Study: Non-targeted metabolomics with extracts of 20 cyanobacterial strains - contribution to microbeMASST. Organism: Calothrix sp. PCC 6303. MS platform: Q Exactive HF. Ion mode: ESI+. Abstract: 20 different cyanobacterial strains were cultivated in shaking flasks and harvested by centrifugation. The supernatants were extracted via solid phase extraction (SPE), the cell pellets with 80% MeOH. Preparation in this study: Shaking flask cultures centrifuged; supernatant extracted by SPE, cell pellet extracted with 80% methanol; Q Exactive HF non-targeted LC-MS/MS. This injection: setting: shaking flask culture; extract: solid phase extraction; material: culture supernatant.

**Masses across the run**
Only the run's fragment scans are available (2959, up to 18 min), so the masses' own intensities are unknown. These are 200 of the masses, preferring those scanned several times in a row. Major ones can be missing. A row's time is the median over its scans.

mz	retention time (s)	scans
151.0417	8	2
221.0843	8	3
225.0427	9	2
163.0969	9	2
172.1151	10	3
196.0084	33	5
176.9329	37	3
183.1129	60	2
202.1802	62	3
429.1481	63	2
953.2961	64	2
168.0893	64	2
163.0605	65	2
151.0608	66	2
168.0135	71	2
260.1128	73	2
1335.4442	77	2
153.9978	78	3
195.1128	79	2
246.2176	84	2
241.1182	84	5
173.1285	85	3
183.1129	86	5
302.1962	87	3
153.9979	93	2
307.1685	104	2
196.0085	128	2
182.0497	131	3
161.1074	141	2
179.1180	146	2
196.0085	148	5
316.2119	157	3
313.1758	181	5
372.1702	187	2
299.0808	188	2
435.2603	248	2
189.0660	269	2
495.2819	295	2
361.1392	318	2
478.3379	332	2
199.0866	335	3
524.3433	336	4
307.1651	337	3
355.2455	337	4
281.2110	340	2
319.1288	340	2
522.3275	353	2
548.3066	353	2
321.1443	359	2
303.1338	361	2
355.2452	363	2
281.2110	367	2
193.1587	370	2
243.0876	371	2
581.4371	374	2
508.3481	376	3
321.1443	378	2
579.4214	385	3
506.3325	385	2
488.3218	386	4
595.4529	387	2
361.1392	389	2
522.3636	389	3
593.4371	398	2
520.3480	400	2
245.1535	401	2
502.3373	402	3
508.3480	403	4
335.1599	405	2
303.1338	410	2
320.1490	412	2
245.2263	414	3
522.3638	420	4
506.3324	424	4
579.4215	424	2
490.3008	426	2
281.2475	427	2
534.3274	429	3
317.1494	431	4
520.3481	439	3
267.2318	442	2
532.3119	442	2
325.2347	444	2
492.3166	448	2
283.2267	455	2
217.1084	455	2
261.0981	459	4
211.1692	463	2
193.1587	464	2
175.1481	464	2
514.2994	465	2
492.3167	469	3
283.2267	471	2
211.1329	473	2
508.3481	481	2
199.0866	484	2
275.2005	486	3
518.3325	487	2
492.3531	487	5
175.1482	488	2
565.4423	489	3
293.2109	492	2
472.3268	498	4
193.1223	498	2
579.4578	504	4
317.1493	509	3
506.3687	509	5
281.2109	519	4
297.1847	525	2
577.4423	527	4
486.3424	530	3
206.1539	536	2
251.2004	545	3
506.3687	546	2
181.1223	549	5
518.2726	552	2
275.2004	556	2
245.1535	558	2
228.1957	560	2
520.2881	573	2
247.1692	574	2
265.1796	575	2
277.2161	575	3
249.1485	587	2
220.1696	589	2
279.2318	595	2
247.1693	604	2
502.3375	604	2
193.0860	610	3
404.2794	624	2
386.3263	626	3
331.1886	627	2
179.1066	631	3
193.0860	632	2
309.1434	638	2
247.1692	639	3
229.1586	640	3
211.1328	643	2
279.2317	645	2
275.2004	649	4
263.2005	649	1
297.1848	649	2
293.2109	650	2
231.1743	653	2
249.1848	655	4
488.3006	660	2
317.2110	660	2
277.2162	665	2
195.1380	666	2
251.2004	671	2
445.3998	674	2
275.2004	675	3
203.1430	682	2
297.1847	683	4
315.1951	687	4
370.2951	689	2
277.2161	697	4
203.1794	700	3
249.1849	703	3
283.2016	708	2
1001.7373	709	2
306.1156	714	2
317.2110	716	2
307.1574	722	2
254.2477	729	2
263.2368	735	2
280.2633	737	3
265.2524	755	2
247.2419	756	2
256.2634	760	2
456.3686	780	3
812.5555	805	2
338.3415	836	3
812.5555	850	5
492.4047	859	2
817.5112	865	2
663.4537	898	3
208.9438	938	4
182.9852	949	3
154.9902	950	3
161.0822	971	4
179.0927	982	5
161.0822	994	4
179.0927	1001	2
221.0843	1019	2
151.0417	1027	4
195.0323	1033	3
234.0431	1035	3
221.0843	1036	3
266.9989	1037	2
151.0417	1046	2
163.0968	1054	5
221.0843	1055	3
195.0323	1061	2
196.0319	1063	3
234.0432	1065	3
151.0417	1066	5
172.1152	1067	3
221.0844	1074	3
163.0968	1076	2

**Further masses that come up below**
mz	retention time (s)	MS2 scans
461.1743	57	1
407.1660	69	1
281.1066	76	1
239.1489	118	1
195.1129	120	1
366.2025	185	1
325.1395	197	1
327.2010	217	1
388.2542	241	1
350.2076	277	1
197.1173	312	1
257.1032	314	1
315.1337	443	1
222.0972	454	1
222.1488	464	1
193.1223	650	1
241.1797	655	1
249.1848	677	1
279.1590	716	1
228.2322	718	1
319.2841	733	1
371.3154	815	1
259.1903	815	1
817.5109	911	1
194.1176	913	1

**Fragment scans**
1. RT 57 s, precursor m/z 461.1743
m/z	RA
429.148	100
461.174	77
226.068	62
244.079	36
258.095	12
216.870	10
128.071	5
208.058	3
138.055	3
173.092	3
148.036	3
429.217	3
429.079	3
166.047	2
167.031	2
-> Tentatively COC1OC(CO)C(OC2OC(CO)C(O)C(O)C2NC(C)=O)C(O)C1NC(C)=O or a related isomer (C17H30N2O11, [M+Na]+). Confidence 0.51. Class: Organooxygen compounds.
Structure candidates for C17H30N2O11 [M+Na]+, most likely first: COC1OC(CO)C(OC2OC(CO)C(O)C(O)C2NC(C)=O)C(O)C1NC(C)=O: 0.14; alpha-GalNpAc-(1->3)-GalpNAc-OMe, COC1OC(CO)C(O)C(OC2OC(CO)C(O)C(O)C2NC(C)=O)C1NC(C)=O: 0.12; COC1C(CO)OC(OC2C(CO)OC(O)C(NC(C)=O)C2O)C(NC(C)=O)C1O: 0.03; something else: 0.71
Peak formulas, by exact mass: 461.174 C17H30N2NaO11+ (precursor); 429.148 C16H26N2NaO10+ (loss of CH4O); 258.095 C9H17NNaO6+; 244.079 C8H15NNaO6+; 226.068 C8H13NNaO5+; 128.071 C6H10NO2+

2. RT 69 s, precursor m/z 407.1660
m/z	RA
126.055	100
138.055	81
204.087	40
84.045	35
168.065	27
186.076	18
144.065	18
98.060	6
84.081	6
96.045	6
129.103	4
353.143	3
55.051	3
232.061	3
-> [M+H-H2O]+ of C16H28N2O11; best candidate, uncertain: NAGOS-2, CC(=O)NC1C(O)OC(CO)C(OC2OC(CO)C(O)C(O)C2NC(C)=O)C1O. Confidence 0.69. Class: Organooxygen compounds.
Structure candidates for C16H28N2O11 [M+H-H2O]+, most likely first: NAGOS-2, CC(=O)NC1C(O)OC(CO)C(OC2OC(CO)C(O)C(O)C2NC(C)=O)C1O: 0.69; GlcpNAc-(1->3)-GalpNAc, CC(=O)NC1C(OC2C(O)C(CO)OC(O)C2NC(C)=O)OC(CO)C(O)C1O: 0.07; CC(=O)NC1C(O)OC(COC2OC(CO)C(O)C(O)C2NC(C)=O)C(O)C1O: 0.03; something else: 0.21
Peak formulas, by exact mass: 204.087 C8H14NO5+; 186.076 C8H12NO4+; 168.065 C8H10NO3+; 144.065 C6H10NO3+; 138.055 C7H8NO2+; 126.055 C6H8NO2+; 98.060 C5H8NO+; 96.045 C5H6NO+; 84.081 C5H10N+; 84.045 C4H6NO+

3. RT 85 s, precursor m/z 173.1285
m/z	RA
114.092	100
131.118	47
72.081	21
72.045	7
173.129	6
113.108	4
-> Putatively N-(4-acetamidobutyl)acetamide (C8H16N2O2, [M+H]+): CC(=O)NCCCCNC(C)=O. (Organic acids and derivatives > Carboxylic acids and derivatives).
Peak formulas, by exact mass: 173.129 C8H17N2O2+ (precursor); 131.118 C6H15N2O+ (loss of C2H2O); 114.092 C6H12NO+ from *CCCCNC(C)=O; 113.108 C6H13N2+ (loss of C2H4O2); 72.081 C4H10N+; 72.045 C3H6NO+

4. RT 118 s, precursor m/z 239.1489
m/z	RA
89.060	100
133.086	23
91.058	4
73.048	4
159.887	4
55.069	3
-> [M+H]+ of C10H22O6; best candidate, uncertain: pentaethylene glycol, OCCOCCOCCOCCOCCO. Confidence 0.51.
Structure candidates for C10H22O6 [M+H]+, most likely first: pentaethylene glycol, OCCOCCOCCOCCOCCO: 0.51; something else: 0.49
Peak formulas, by exact mass: 133.086 C6H13O3+; 89.060 C4H9O2+

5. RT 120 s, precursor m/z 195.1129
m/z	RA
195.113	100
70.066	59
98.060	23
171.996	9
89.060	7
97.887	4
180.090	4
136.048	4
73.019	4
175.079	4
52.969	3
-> Tentatively O=C1C2CCCN2C(=O)C2CCCN12 or a related isomer (C10H14N2O2, [M+H]+). Confidence 0.54.
Peak formulas, by exact mass: 195.113 C10H15N2O2+ (precursor); 98.060 C5H8NO+ (loss of C5H7NO); 70.066 C4H8N+

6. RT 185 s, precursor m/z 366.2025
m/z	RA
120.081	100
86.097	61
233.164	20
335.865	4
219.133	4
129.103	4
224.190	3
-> Tentatively Phe-Leu-Ser, CC(C)CC(NC(=O)C(N)Cc1ccccc1)C(=O)NC(CO)C(=O)O or a related isomer (C18H27N3O5, [M+H]+). Confidence 0.53. Class: Polypeptides.
Structure candidates for C18H27N3O5 [M+H]+, most likely first: Phe-Ile-Ser, CCC(C)C(NC(=O)C(N)Cc1ccccc1)C(=O)NC(CO)C(=O)O: 0.17; Phe-Leu-Ser, CC(C)CC(NC(=O)C(N)Cc1ccccc1)C(=O)NC(CO)C(=O)O: 0.17; Leu-Phe-Ser, CC(C)CC(N)C(=O)NC(Cc1ccccc1)C(=O)NC(CO)C(=O)O: 0.03; something else: 0.63
Peak formulas, by exact mass: 233.164 C14H21N2O+; 120.081 C8H10N+; 86.097 C5H12N+

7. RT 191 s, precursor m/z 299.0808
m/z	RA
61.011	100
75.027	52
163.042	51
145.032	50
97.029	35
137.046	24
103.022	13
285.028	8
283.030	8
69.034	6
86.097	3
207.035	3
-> Neutral formula C11H14N4O4S ([M+H]+); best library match 5'-Methylthioinosine, SMILES CSCC1OC(n2cnc3c(=O)nc[nH]c32)C(O)C1O. Regioisomers cannot be ruled out by MS2. Class: Nucleosides, nucleotides, and analogues / 5-deoxyribonucleosides.
Peak formulas, by exact mass: 163.042 C6H11O3S+ from *C1OC(CSC)C(O)C1O; 145.032 C6H9O2S+; 137.046 C5H5N4O+ from *n1cnc2c(=O)nc[nH]c21; 103.022 C4H7OS+; 97.029 C5H5O2+; 75.027 C3H7S+; 69.034 C4H5O+; 61.011 C2H5S+

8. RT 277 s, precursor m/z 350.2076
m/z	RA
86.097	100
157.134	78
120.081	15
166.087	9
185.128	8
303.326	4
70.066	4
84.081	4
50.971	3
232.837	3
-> [M+H]+ of C18H27N3O4; probably Ile-Ala-Phe, CCC(C)C(N)C(=O)NC(C)C(=O)NC(Cc1ccccc1)C(=O)O or a near isomer. Confidence 0.71. Class: Polypeptides.
Peak formulas, by exact mass: 185.128 C9H17N2O2+; 166.087 C9H12NO2+; 157.134 C8H17N2O+; 120.081 C8H10N+; 86.097 C5H12N+; 70.066 C4H8N+

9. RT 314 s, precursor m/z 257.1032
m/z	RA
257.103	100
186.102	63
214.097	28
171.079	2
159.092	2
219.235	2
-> Likely Lumiflavin, Cc1cc2nc3c(O)nc(=O)nc-3n(C)c2cc1C (C13H12N4O2, [M+H]+). Confidence 0.82. Class: Pteridines and derivatives.
Structure candidates for C13H12N4O2 [M+H]+, most likely first: Lumiflavin, Cc1cc2nc3c(O)nc(=O)nc-3n(C)c2cc1C: 0.82; something else: 0.18
Peak formulas, by exact mass: 257.103 C13H13N4O2+ (precursor); 214.097 C12H12N3O+ (loss of HNCO); 186.102 C11H12N3+ (loss of C2HNO2)

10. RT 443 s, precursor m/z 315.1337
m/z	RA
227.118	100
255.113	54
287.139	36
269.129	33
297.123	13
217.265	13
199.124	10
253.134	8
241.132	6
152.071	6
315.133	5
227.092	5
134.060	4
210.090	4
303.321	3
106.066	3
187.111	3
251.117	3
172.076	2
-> Tentatively C=CC1=C(C)C(=O)NC1=Cc1[nH]c(C=O)c(CCC(=O)O)c1C or a related isomer (C17H18N2O4, [M+H]+). Confidence 0.51. Class: Tetrapyrroles and derivatives.
Structure candidates for C17H18N2O4 [M+H]+, most likely first: C=CC1=C(C)C(=O)NC1=Cc1[nH]c(C=O)c(CCC(=O)O)c1C: 0.29; C=CC1=C(C)C(=Cc2[nH]c(C=O)c(CCC(=O)O)c2C)NC1=O: 0.23; something else: 0.48
Peak formulas, by exact mass: 315.133 C17H19N2O4+ (precursor); 297.123 C17H17N2O3+ (loss of H2O); 287.139 C16H19N2O3+ (loss of CO); 269.129 C16H17N2O2+ (loss of CH2O2); 255.113 C15H15N2O2+ (loss of C2H4O2); 253.134 C16H17N2O+ (loss of CH2O3); 227.118 C14H15N2O+ (loss of C3H4O3); 199.124 C13H15N2+; 152.071 C8H10NO2+

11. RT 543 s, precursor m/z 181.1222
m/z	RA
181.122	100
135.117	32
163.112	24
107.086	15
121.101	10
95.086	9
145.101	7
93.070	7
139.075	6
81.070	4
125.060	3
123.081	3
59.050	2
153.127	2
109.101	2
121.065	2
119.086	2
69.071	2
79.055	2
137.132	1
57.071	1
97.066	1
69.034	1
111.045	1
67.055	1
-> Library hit: Dihydroactinidiolide; C11H16O2; [M+H]+; CC1(C)CCCC2(C)OC(=O)C=C12. Compound class: Benzofurans.
Peak formulas, by exact mass: 181.122 C11H17O2+ (precursor); 163.112 C11H15O+ (loss of H2O); 153.127 C10H17O+ (loss of CO); 145.101 C11H13+ (loss of 2 H2O); 139.075 C8H11O2+ (loss of C3H6); 137.132 C10H17+ (loss of CO2); 135.117 C10H15+ (loss of CH2O2); 125.060 C7H9O2+ (loss of C4H8); 123.081 C8H11O+ (loss of C3H6O); 121.101 C9H13+ (loss of C2H4O2); 121.065 C8H9O+ (loss of C3H8O); 119.086 C9H11+ (loss of C2H6O2); 111.045 C6H7O2+ (loss of C5H10); 109.101 C8H13+ (loss of C3H4O2); 107.086 C8H11+ (loss of C3H6O2); 97.066 C6H9O+ (loss of C5H8O); 95.086 C7H11+ (loss of C4H6O2); 93.070 C7H9+ (loss of C4H8O2); 81.070 C6H9+; 79.055 C6H7+; 69.071 C5H9+; 69.034 C4H5O+; 67.055 C5H7+; 59.050 C3H7O+; 57.071 C4H9+

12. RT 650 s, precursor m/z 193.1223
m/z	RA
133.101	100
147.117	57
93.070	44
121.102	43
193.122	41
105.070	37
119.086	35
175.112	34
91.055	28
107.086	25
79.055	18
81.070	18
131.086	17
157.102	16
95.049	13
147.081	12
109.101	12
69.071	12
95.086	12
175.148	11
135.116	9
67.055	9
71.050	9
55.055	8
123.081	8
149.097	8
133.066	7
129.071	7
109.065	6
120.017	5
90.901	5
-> Likely Jasmonic acid, CCC=CCC1C(=O)CCC1CC(=O)O (C12H18O3, [M+H-H2O]+). Confidence 0.73.
Structure candidates for C12H18O3 [M+H-H2O]+, most likely first: Jasmonic acid, CCC=CCC1C(=O)CCC1CC(=O)O: 0.73; something else: 0.27
Peak formulas, by exact mass: 193.122 C12H17O2+ (precursor); 175.112 C12H15O+ (loss of H2O); 157.102 C12H13+ (loss of 2 H2O); 149.097 C10H13O+ (loss of C2H4O); 147.117 C11H15+ (loss of CH2O2); 147.081 C10H11O+ (loss of C2H6O); 135.116 C10H15+ (loss of C2H2O2); 133.101 C10H13+ (loss of C2H4O2); 133.066 C9H9O+ (loss of C3H8O); 131.086 C10H11+ (loss of C2H6O2); 129.071 C10H9+; 123.081 C8H11O+ (loss of C4H6O); 121.102 C9H13+ (loss of C3H4O2); 119.086 C9H11+ (loss of C3H6O2); 109.101 C8H13+ (loss of C4H4O2); 109.065 C7H9O+ (loss of C5H8O); 107.086 C8H11+ (loss of C4H6O2); 105.070 C8H9+ (loss of C4H8O2); 95.086 C7H11+ (loss of C5H6O2); 95.049 C6H7O+ (loss of C6H10O); 93.070 C7H9+; 91.055 C7H7+; 81.070 C6H9+; 79.055 C6H7+; 71.050 C4H7O+; 69.071 C5H9+ from *CC=CCC; 67.055 C5H7+; 55.055 C4H7+ from *C=CCC

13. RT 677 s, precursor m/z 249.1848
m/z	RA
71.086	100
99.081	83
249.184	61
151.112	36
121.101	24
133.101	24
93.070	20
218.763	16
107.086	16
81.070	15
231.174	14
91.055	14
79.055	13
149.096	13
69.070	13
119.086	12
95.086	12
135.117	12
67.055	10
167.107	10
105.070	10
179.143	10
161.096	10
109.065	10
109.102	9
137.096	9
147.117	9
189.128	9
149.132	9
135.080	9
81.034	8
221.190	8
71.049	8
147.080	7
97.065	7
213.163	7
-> A weak lead: FA 16:3;O, C16H26O3, [M+H-H2O]+. Confidence 0.67.
Peak formulas, by exact mass: 249.184 C16H25O2+ (precursor); 231.174 C16H23O+ (loss of H2O); 221.190 C15H25O+ (loss of CO); 213.163 C16H21+ (loss of 2 H2O); 189.128 C13H17O+ (loss of C3H8O); 179.143 C12H19O+ (loss of C4H6O); 167.107 C10H15O2+ (loss of C6H10); 161.096 C11H13O+ (loss of C5H12O); 151.112 C10H15O+ (loss of C6H10O); 149.132 C11H17+; 149.096 C10H13O+; 147.117 C11H15+; 147.080 C10H11O+; 137.096 C9H13O+; 135.117 C10H15+; 135.080 C9H11O+; 133.101 C10H13+; 121.101 C9H13+; 119.086 C9H11+; 109.102 C8H13+; 109.065 C7H9O+; 107.086 C8H11+; 105.070 C8H9+; 99.081 C6H11O+; 97.065 C6H9O+; 95.086 C7H11+; 93.070 C7H9+; 91.055 C7H7+; 81.070 C6H9+; 81.034 C5H5O+; 79.055 C6H7+; 71.086 C5H11+; 71.049 C4H7O+; 69.070 C5H9+; 67.055 C5H7+

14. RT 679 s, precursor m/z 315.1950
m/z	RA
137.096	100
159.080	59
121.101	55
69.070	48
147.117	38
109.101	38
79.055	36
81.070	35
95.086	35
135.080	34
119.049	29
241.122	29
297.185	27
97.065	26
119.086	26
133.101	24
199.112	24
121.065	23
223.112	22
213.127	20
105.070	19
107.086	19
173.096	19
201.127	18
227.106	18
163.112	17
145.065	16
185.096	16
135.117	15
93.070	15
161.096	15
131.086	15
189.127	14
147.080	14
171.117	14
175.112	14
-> [M+H]+ of 4-Oxoretinoic acid (C20H26O3); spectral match. CC(C=CC1=C(C)C(=O)CCC1(C)C)=CC=CC(C)=CC(=O)O.
Peak formulas, by exact mass: 297.185 C20H25O2+ (loss of H2O); 241.122 C16H17O2+ (loss of C4H10O); 227.106 C15H15O2+ (loss of C5H12O); 213.127 C15H17O+; 201.127 C14H17O+; 199.112 C14H15O+; 189.127 C13H17O+; 185.096 C13H13O+; 173.096 C12H13O+; 171.117 C13H15+; 163.112 C11H15O+ from *C=CC1=C(C)C(=O)CCC1(C)C; 161.096 C11H13O+; 159.080 C11H11O+; 147.117 C11H15+; 147.080 C10H11O+; 145.065 C10H9O+; 137.096 C9H13O+ from *C1=C(C)C(=O)CCC1(C)C; 135.080 C9H11O+; 133.101 C10H13+; 121.101 C9H13+; 121.065 C8H9O+; 119.049 C8H7O+; 109.101 C8H13+; 105.070 C8H9+; 97.065 C6H9O+; 95.086 C7H11+; 81.070 C6H9+; 79.055 C6H7+; 69.070 C5H9+

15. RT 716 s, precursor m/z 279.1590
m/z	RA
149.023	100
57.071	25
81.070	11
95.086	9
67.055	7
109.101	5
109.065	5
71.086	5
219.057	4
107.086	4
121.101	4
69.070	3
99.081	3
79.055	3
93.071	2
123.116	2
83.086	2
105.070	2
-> Tentatively Dibutyl phthalate, CCCCOC(=O)c1ccccc1C(=O)OCCCC or a related isomer (C16H22O4, [M+H]+). Confidence 0.66. Class: Benzene and substituted derivatives.
Peak formulas, by exact mass: 149.023 C8H5O3+; 109.101 C8H13+; 109.065 C7H9O+; 95.086 C7H11+; 81.070 C6H9+; 71.086 C5H11+; 67.055 C5H7+; 57.071 C4H9+

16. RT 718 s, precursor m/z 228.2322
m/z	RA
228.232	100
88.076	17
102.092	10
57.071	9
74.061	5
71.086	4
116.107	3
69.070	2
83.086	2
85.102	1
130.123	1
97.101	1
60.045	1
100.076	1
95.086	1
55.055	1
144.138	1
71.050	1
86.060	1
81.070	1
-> Tetradecanamide, CCCCCCCCCCCCCC(N)=O or a close isomer (C14H29NO, [M+H]+). Confidence 0.93. Class: Fatty Acyls.
Peak formulas, by exact mass: 228.232 C14H30NO+ (precursor); 144.138 C8H18NO+ (loss of C6H12); 130.123 C7H16NO+ (loss of C7H14); 116.107 C6H14NO+; 102.092 C5H12NO+; 100.076 C5H10NO+; 97.101 C7H13+; 95.086 C7H11+; 88.076 C4H10NO+; 85.102 C6H13+; 83.086 C6H11+; 74.061 C3H8NO+; 71.086 C5H11+; 69.070 C5H9+; 60.045 C2H6NO+; 57.071 C4H9+; 55.055 C4H7+

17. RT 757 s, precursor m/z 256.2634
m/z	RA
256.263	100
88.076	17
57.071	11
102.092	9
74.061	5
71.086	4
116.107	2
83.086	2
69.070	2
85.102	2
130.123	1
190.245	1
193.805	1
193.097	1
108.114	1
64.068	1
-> [M+H]+ of C16H33NO; probably Palmitamide, CCCCCCCCCCCCCCCC(N)=O or a near isomer. Confidence 0.87. Class: Fatty Acyls.
Peak formulas, by exact mass: 256.263 C16H34NO+ (precursor); 130.123 C7H16NO+; 116.107 C6H14NO+; 102.092 C5H12NO+; 88.076 C4H10NO+; 85.102 C6H13+; 83.086 C6H11+; 74.061 C3H8NO+; 71.086 C5H11+; 69.070 C5H9+; 57.071 C4H9+

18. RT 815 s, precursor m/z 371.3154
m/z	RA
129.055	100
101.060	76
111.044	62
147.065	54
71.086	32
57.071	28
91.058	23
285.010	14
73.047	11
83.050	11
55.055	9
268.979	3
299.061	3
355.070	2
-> Putatively Di(2-ethylhexyl) adipate (C22H42O4, [M+H]+): CCCCC(CC)COC(=O)CCCCC(=O)OCC(CC)CCCC Isomers are not excluded. Class: Lipids and lipid-like molecules > Fatty Acyls.
Peak formulas, by exact mass: 147.065 C6H11O4+; 129.055 C6H9O3+; 111.044 C6H7O2+; 101.060 C5H9O2+; 83.050 C5H7O+; 71.086 C5H11+; 57.071 C4H9+ from *CCCC; 55.055 C4H7+

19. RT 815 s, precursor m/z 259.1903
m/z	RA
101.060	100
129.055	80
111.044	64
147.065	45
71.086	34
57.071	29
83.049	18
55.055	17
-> [M+H]+ of C14H26O4; probably Mono(2-ethylhexyl) adipate, CCCCC(CC)COC(=O)CCCCC(=O)O or a near isomer. Confidence 0.83. Class: Fatty Acyls.
Structure candidates for C14H26O4 [M+H]+, most likely first: Mono(2-ethylhexyl) adipate, CCCCC(CC)COC(=O)CCCCC(=O)O: 0.40; Diisobutyl adipate, CC(C)COC(=O)CCCCC(=O)OCC(C)C: 0.04; something else: 0.56
Peak formulas, by exact mass: 147.065 C6H11O4+; 129.055 C6H9O3+; 111.044 C6H7O2+; 101.060 C5H9O2+; 83.049 C5H7O+; 71.086 C5H11+; 57.071 C4H9+; 55.055 C4H7+

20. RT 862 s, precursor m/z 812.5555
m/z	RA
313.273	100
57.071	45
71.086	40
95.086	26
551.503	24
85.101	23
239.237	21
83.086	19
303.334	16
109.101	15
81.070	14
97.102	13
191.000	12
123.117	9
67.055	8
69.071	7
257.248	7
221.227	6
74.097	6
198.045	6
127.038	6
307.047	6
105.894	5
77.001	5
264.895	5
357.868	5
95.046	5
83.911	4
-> Fragments are those of a sulfoquinovosyldiacylglycerol. Mass fits SQDG 16:0_16:0, C41H78O12S, as [M+NH4]+.
Peak formulas, by exact mass: 551.503 C35H67O4+; 257.248 C16H33O2+; 239.237 C16H31O+; 221.227 C16H29+; 191.000 C6H7O5S+; 127.038 C6H7O3+; 123.117 C9H15+; 109.101 C8H13+; 97.102 C7H13+; 95.086 C7H11+; 85.101 C6H13+; 83.086 C6H11+; 81.070 C6H9+; 74.097 C4H12N+; 71.086 C5H11+; 69.071 C5H9+; 67.055 C5H7+; 57.071 C4H9+

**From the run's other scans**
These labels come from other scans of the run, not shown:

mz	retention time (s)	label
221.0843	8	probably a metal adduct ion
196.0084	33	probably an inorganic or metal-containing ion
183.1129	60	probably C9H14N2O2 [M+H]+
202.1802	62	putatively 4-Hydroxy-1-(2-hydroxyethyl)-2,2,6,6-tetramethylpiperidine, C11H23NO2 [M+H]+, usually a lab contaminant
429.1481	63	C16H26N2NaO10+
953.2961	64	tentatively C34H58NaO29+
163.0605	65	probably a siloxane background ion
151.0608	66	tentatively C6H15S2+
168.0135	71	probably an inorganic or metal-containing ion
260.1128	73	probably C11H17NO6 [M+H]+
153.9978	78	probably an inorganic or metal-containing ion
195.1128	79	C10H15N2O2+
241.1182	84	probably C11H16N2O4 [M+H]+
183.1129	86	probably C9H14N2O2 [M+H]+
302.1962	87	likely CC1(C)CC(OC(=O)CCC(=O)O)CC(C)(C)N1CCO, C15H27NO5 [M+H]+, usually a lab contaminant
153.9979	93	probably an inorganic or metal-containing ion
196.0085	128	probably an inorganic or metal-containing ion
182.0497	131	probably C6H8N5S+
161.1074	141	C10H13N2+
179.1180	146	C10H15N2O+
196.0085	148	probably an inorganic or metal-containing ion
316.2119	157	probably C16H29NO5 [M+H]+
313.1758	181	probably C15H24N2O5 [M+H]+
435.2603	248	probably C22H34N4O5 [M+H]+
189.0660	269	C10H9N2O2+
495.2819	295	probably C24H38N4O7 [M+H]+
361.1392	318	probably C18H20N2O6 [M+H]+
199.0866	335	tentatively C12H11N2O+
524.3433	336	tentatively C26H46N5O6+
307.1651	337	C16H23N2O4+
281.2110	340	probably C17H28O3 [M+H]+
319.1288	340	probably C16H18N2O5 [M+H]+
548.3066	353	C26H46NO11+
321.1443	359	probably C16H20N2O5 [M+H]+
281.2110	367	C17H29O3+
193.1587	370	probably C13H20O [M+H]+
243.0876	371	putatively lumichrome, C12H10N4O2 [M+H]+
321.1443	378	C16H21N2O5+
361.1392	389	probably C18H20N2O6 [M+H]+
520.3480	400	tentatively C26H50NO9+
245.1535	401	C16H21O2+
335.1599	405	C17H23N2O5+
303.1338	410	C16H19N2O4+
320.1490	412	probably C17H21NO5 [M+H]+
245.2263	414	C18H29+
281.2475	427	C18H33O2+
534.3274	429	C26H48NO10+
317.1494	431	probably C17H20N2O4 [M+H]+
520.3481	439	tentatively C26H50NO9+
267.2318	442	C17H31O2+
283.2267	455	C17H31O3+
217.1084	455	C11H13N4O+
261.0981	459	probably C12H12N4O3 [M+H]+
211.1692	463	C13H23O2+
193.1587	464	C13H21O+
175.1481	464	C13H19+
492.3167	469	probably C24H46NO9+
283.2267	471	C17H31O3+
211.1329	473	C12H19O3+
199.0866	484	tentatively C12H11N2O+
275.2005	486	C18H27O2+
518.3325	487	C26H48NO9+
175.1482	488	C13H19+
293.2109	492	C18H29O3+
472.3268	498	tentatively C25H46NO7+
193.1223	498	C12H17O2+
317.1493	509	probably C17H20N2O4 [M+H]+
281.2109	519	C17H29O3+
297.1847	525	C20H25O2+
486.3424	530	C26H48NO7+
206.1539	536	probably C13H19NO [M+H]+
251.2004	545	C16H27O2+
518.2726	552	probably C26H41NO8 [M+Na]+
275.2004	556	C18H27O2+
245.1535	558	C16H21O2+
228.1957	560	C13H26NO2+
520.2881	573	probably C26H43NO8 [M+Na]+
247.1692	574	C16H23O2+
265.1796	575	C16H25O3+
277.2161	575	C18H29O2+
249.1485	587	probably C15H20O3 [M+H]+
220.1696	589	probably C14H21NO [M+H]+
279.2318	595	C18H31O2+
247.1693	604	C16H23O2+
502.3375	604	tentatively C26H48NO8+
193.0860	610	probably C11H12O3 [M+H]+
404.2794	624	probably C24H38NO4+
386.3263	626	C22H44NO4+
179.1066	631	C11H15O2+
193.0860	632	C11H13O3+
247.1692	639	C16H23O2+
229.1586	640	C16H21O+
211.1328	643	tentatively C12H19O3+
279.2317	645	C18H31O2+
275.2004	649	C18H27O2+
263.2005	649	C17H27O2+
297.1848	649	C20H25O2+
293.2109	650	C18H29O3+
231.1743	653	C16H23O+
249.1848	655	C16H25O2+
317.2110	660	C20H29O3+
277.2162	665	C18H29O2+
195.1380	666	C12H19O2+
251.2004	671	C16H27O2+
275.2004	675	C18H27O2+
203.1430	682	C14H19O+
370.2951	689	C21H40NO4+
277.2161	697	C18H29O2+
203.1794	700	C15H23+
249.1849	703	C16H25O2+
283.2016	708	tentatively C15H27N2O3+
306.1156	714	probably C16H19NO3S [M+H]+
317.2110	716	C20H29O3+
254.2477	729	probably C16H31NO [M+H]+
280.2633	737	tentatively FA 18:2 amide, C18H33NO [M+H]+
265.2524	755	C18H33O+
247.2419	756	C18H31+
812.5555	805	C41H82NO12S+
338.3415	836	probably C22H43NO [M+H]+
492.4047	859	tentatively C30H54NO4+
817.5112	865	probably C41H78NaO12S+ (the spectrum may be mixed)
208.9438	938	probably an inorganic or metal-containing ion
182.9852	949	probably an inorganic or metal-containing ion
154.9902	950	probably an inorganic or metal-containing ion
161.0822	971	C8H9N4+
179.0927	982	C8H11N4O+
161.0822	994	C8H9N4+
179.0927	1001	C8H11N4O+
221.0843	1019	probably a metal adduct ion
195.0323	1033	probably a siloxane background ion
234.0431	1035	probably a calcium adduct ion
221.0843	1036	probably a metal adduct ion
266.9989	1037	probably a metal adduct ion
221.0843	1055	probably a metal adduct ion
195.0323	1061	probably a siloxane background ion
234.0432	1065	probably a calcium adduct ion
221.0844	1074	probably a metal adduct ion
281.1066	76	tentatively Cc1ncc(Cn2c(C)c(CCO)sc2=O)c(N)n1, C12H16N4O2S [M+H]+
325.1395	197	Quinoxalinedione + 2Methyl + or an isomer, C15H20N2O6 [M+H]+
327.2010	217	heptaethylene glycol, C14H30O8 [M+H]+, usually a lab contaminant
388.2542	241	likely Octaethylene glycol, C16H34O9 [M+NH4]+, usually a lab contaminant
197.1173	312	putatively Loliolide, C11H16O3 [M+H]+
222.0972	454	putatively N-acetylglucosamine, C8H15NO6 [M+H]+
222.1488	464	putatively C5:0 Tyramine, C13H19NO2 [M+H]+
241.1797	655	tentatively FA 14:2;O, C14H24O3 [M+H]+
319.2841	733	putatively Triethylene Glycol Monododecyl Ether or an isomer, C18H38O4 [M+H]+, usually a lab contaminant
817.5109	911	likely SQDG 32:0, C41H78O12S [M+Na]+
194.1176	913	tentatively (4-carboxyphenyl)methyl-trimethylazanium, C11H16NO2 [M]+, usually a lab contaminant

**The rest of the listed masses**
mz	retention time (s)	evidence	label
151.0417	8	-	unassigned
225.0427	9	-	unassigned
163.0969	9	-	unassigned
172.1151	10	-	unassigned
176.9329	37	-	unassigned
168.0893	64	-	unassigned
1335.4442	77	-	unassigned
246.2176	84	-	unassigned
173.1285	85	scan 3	putatively N-(4-acetamidobutyl)acetamide, C8H16N2O2 [M+H]+
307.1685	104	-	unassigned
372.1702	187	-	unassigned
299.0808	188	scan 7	putatively 5'-Methylthioinosine, C11H14N4O4S [M+H]+
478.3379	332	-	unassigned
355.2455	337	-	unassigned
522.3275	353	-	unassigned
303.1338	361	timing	probably [M+H-H2O]+ of the molecule that gives 321.1443 (C16H20N2O5)
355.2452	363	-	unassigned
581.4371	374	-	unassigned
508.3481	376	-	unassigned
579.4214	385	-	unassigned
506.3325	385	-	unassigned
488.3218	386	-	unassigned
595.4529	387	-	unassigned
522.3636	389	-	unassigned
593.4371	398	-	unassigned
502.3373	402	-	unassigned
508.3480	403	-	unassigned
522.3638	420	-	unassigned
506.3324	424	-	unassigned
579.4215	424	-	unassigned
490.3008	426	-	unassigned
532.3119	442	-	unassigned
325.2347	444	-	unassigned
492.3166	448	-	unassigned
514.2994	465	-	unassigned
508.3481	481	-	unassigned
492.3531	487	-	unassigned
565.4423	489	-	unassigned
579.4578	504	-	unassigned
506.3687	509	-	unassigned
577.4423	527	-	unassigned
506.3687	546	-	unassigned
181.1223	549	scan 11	putatively Dihydroactinidiolide, C11H16O2 [M+H]+
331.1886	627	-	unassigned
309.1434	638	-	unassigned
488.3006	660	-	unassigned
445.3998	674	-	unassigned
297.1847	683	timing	probably [M+H-H2O]+ of the molecule that gives 315.1951 (putatively 4-Oxoretinoic acid)
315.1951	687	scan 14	putatively 4-Oxoretinoic acid, C20H26O3 [M+H]+
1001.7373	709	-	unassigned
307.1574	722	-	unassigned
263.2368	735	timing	probably [M+H-NH3]+ of the molecule that gives 280.2633 (tentatively FA 18:2 amide)
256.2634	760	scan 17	likely Palmitamide or an isomer, C16H33NO [M+H]+, usually a lab contaminant
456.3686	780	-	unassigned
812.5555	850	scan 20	SQDG 16:0_16:0, C41H78O12S [M+NH4]+
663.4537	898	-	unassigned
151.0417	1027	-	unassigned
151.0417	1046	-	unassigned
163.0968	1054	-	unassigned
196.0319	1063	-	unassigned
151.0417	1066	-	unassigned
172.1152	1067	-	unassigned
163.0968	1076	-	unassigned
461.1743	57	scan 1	tentatively COC1OC(CO)C(OC2OC(CO)C(O)C(O)C2NC(C)=O)C(O)C1NC(C)=O or an isomer, C17H30N2O11 [M+Na]+
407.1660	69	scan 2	tentatively NAGOS-2, C16H28N2O11 [M+H-H2O]+
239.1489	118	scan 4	tentatively pentaethylene glycol, C10H22O6 [M+H]+, usually a lab contaminant
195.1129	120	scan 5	tentatively O=C1C2CCCN2C(=O)C2CCCN12 or an isomer, C10H14N2O2 [M+H]+
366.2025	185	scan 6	tentatively Phe-Leu-Ser or an isomer, C18H27N3O5 [M+H]+
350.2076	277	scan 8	likely Ile-Ala-Phe or an isomer, C18H27N3O4 [M+H]+
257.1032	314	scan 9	likely Lumiflavin, C13H12N4O2 [M+H]+
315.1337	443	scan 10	tentatively C=CC1=C(C)C(=O)NC1=Cc1[nH]c(C=O)c(CCC(=O)O)c1C or an isomer, C17H18N2O4 [M+H]+
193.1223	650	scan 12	likely Jasmonic acid, C12H18O3 [M+H-H2O]+
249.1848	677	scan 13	tentatively FA 16:3;O, C16H26O3 [M+H-H2O]+
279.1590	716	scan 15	tentatively Dibutyl phthalate or an isomer, C16H22O4 [M+H]+, usually a lab contaminant
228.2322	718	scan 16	Tetradecanamide or an isomer, C14H29NO [M+H]+, usually a lab contaminant
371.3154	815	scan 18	putatively Di(2-ethylhexyl) adipate, C22H42O4 [M+H]+, usually a lab contaminant
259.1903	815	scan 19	likely Mono(2-ethylhexyl) adipate or an isomer, C14H26O4 [M+H]+, usually a lab contaminant

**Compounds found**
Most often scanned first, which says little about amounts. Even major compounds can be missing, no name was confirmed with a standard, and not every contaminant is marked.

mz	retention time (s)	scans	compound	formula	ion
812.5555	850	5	SQDG 16:0_16:0	C41H78O12S	[M+NH4]+
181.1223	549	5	putatively Dihydroactinidiolide	C11H16O2	[M+H]+
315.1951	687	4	putatively 4-Oxoretinoic acid	C20H26O3	[M+H]+
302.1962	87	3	likely CC1(C)CC(OC(=O)CCC(=O)O)CC(C)(C)N1CCO, usually a lab contaminant	C15H27NO5	[M+H]+
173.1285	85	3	putatively N-(4-acetamidobutyl)acetamide	C8H16N2O2	[M+H]+
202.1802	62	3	putatively 4-Hydroxy-1-(2-hydroxyethyl)-2,2,6,6-tetramethylpiperidine, usually a lab contaminant	C11H23NO2	[M+H]+
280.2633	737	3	tentatively FA 18:2 amide	C18H33NO	[M+H]+
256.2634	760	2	likely Palmitamide or an isomer, usually a lab contaminant	C16H33NO	[M+H]+
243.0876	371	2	putatively lumichrome	C12H10N4O2	[M+H]+
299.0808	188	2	putatively 5'-Methylthioinosine	C11H14N4O4S	[M+H]+
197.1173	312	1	putatively Loliolide	C11H16O3	[M+H]+
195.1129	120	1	tentatively O=C1C2CCCN2C(=O)C2CCCN12 or an isomer	C10H14N2O2	[M+H]+
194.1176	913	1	tentatively (4-carboxyphenyl)methyl-trimethylazanium, usually a lab contaminant	C11H16NO2	[M]+
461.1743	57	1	tentatively COC1OC(CO)C(OC2OC(CO)C(O)C(O)C2NC(C)=O)C(O)C1NC(C)=O or an isomer	C17H30N2O11	[M+Na]+
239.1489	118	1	tentatively pentaethylene glycol, usually a lab contaminant	C10H22O6	[M+H]+
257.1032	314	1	likely Lumiflavin	C13H12N4O2	[M+H]+
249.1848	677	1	tentatively FA 16:3;O	C16H26O3	[M+H-H2O]+
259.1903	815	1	likely Mono(2-ethylhexyl) adipate or an isomer, usually a lab contaminant	C14H26O4	[M+H]+
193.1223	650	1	likely Jasmonic acid	C12H18O3	[M+H-H2O]+
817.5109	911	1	likely SQDG 32:0	C41H78O12S	[M+Na]+
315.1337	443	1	tentatively C=CC1=C(C)C(=O)NC1=Cc1[nH]c(C=O)c(CCC(=O)O)c1C or an isomer	C17H18N2O4	[M+H]+
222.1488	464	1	putatively C5:0 Tyramine	C13H19NO2	[M+H]+
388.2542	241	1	likely Octaethylene glycol, usually a lab contaminant	C16H34O9	[M+NH4]+
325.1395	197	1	Quinoxalinedione + 2Methyl + or an isomer	C15H20N2O6	[M+H]+
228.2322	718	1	Tetradecanamide or an isomer, usually a lab contaminant	C14H29NO	[M+H]+
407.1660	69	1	tentatively NAGOS-2	C16H28N2O11	[M+H-H2O]+
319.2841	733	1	putatively Triethylene Glycol Monododecyl Ether or an isomer, usually a lab contaminant	C18H38O4	[M+H]+
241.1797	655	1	tentatively FA 14:2;O	C14H24O3	[M+H]+
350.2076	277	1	likely Ile-Ala-Phe or an isomer	C18H27N3O4	[M+H]+
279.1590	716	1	tentatively Dibutyl phthalate or an isomer, usually a lab contaminant	C16H22O4	[M+H]+
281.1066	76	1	tentatively Cc1ncc(Cn2c(C)c(CCO)sc2=O)c(N)n1	C12H16N4O2S	[M+H]+
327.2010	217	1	heptaethylene glycol, usually a lab contaminant	C14H30O8	[M+H]+
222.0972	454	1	putatively N-acetylglucosamine	C8H15NO6	[M+H]+
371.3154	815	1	putatively Di(2-ethylhexyl) adipate, usually a lab contaminant	C22H42O4	[M+H]+
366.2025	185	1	tentatively Phe-Leu-Ser or an isomer	C18H27N3O5	[M+H]+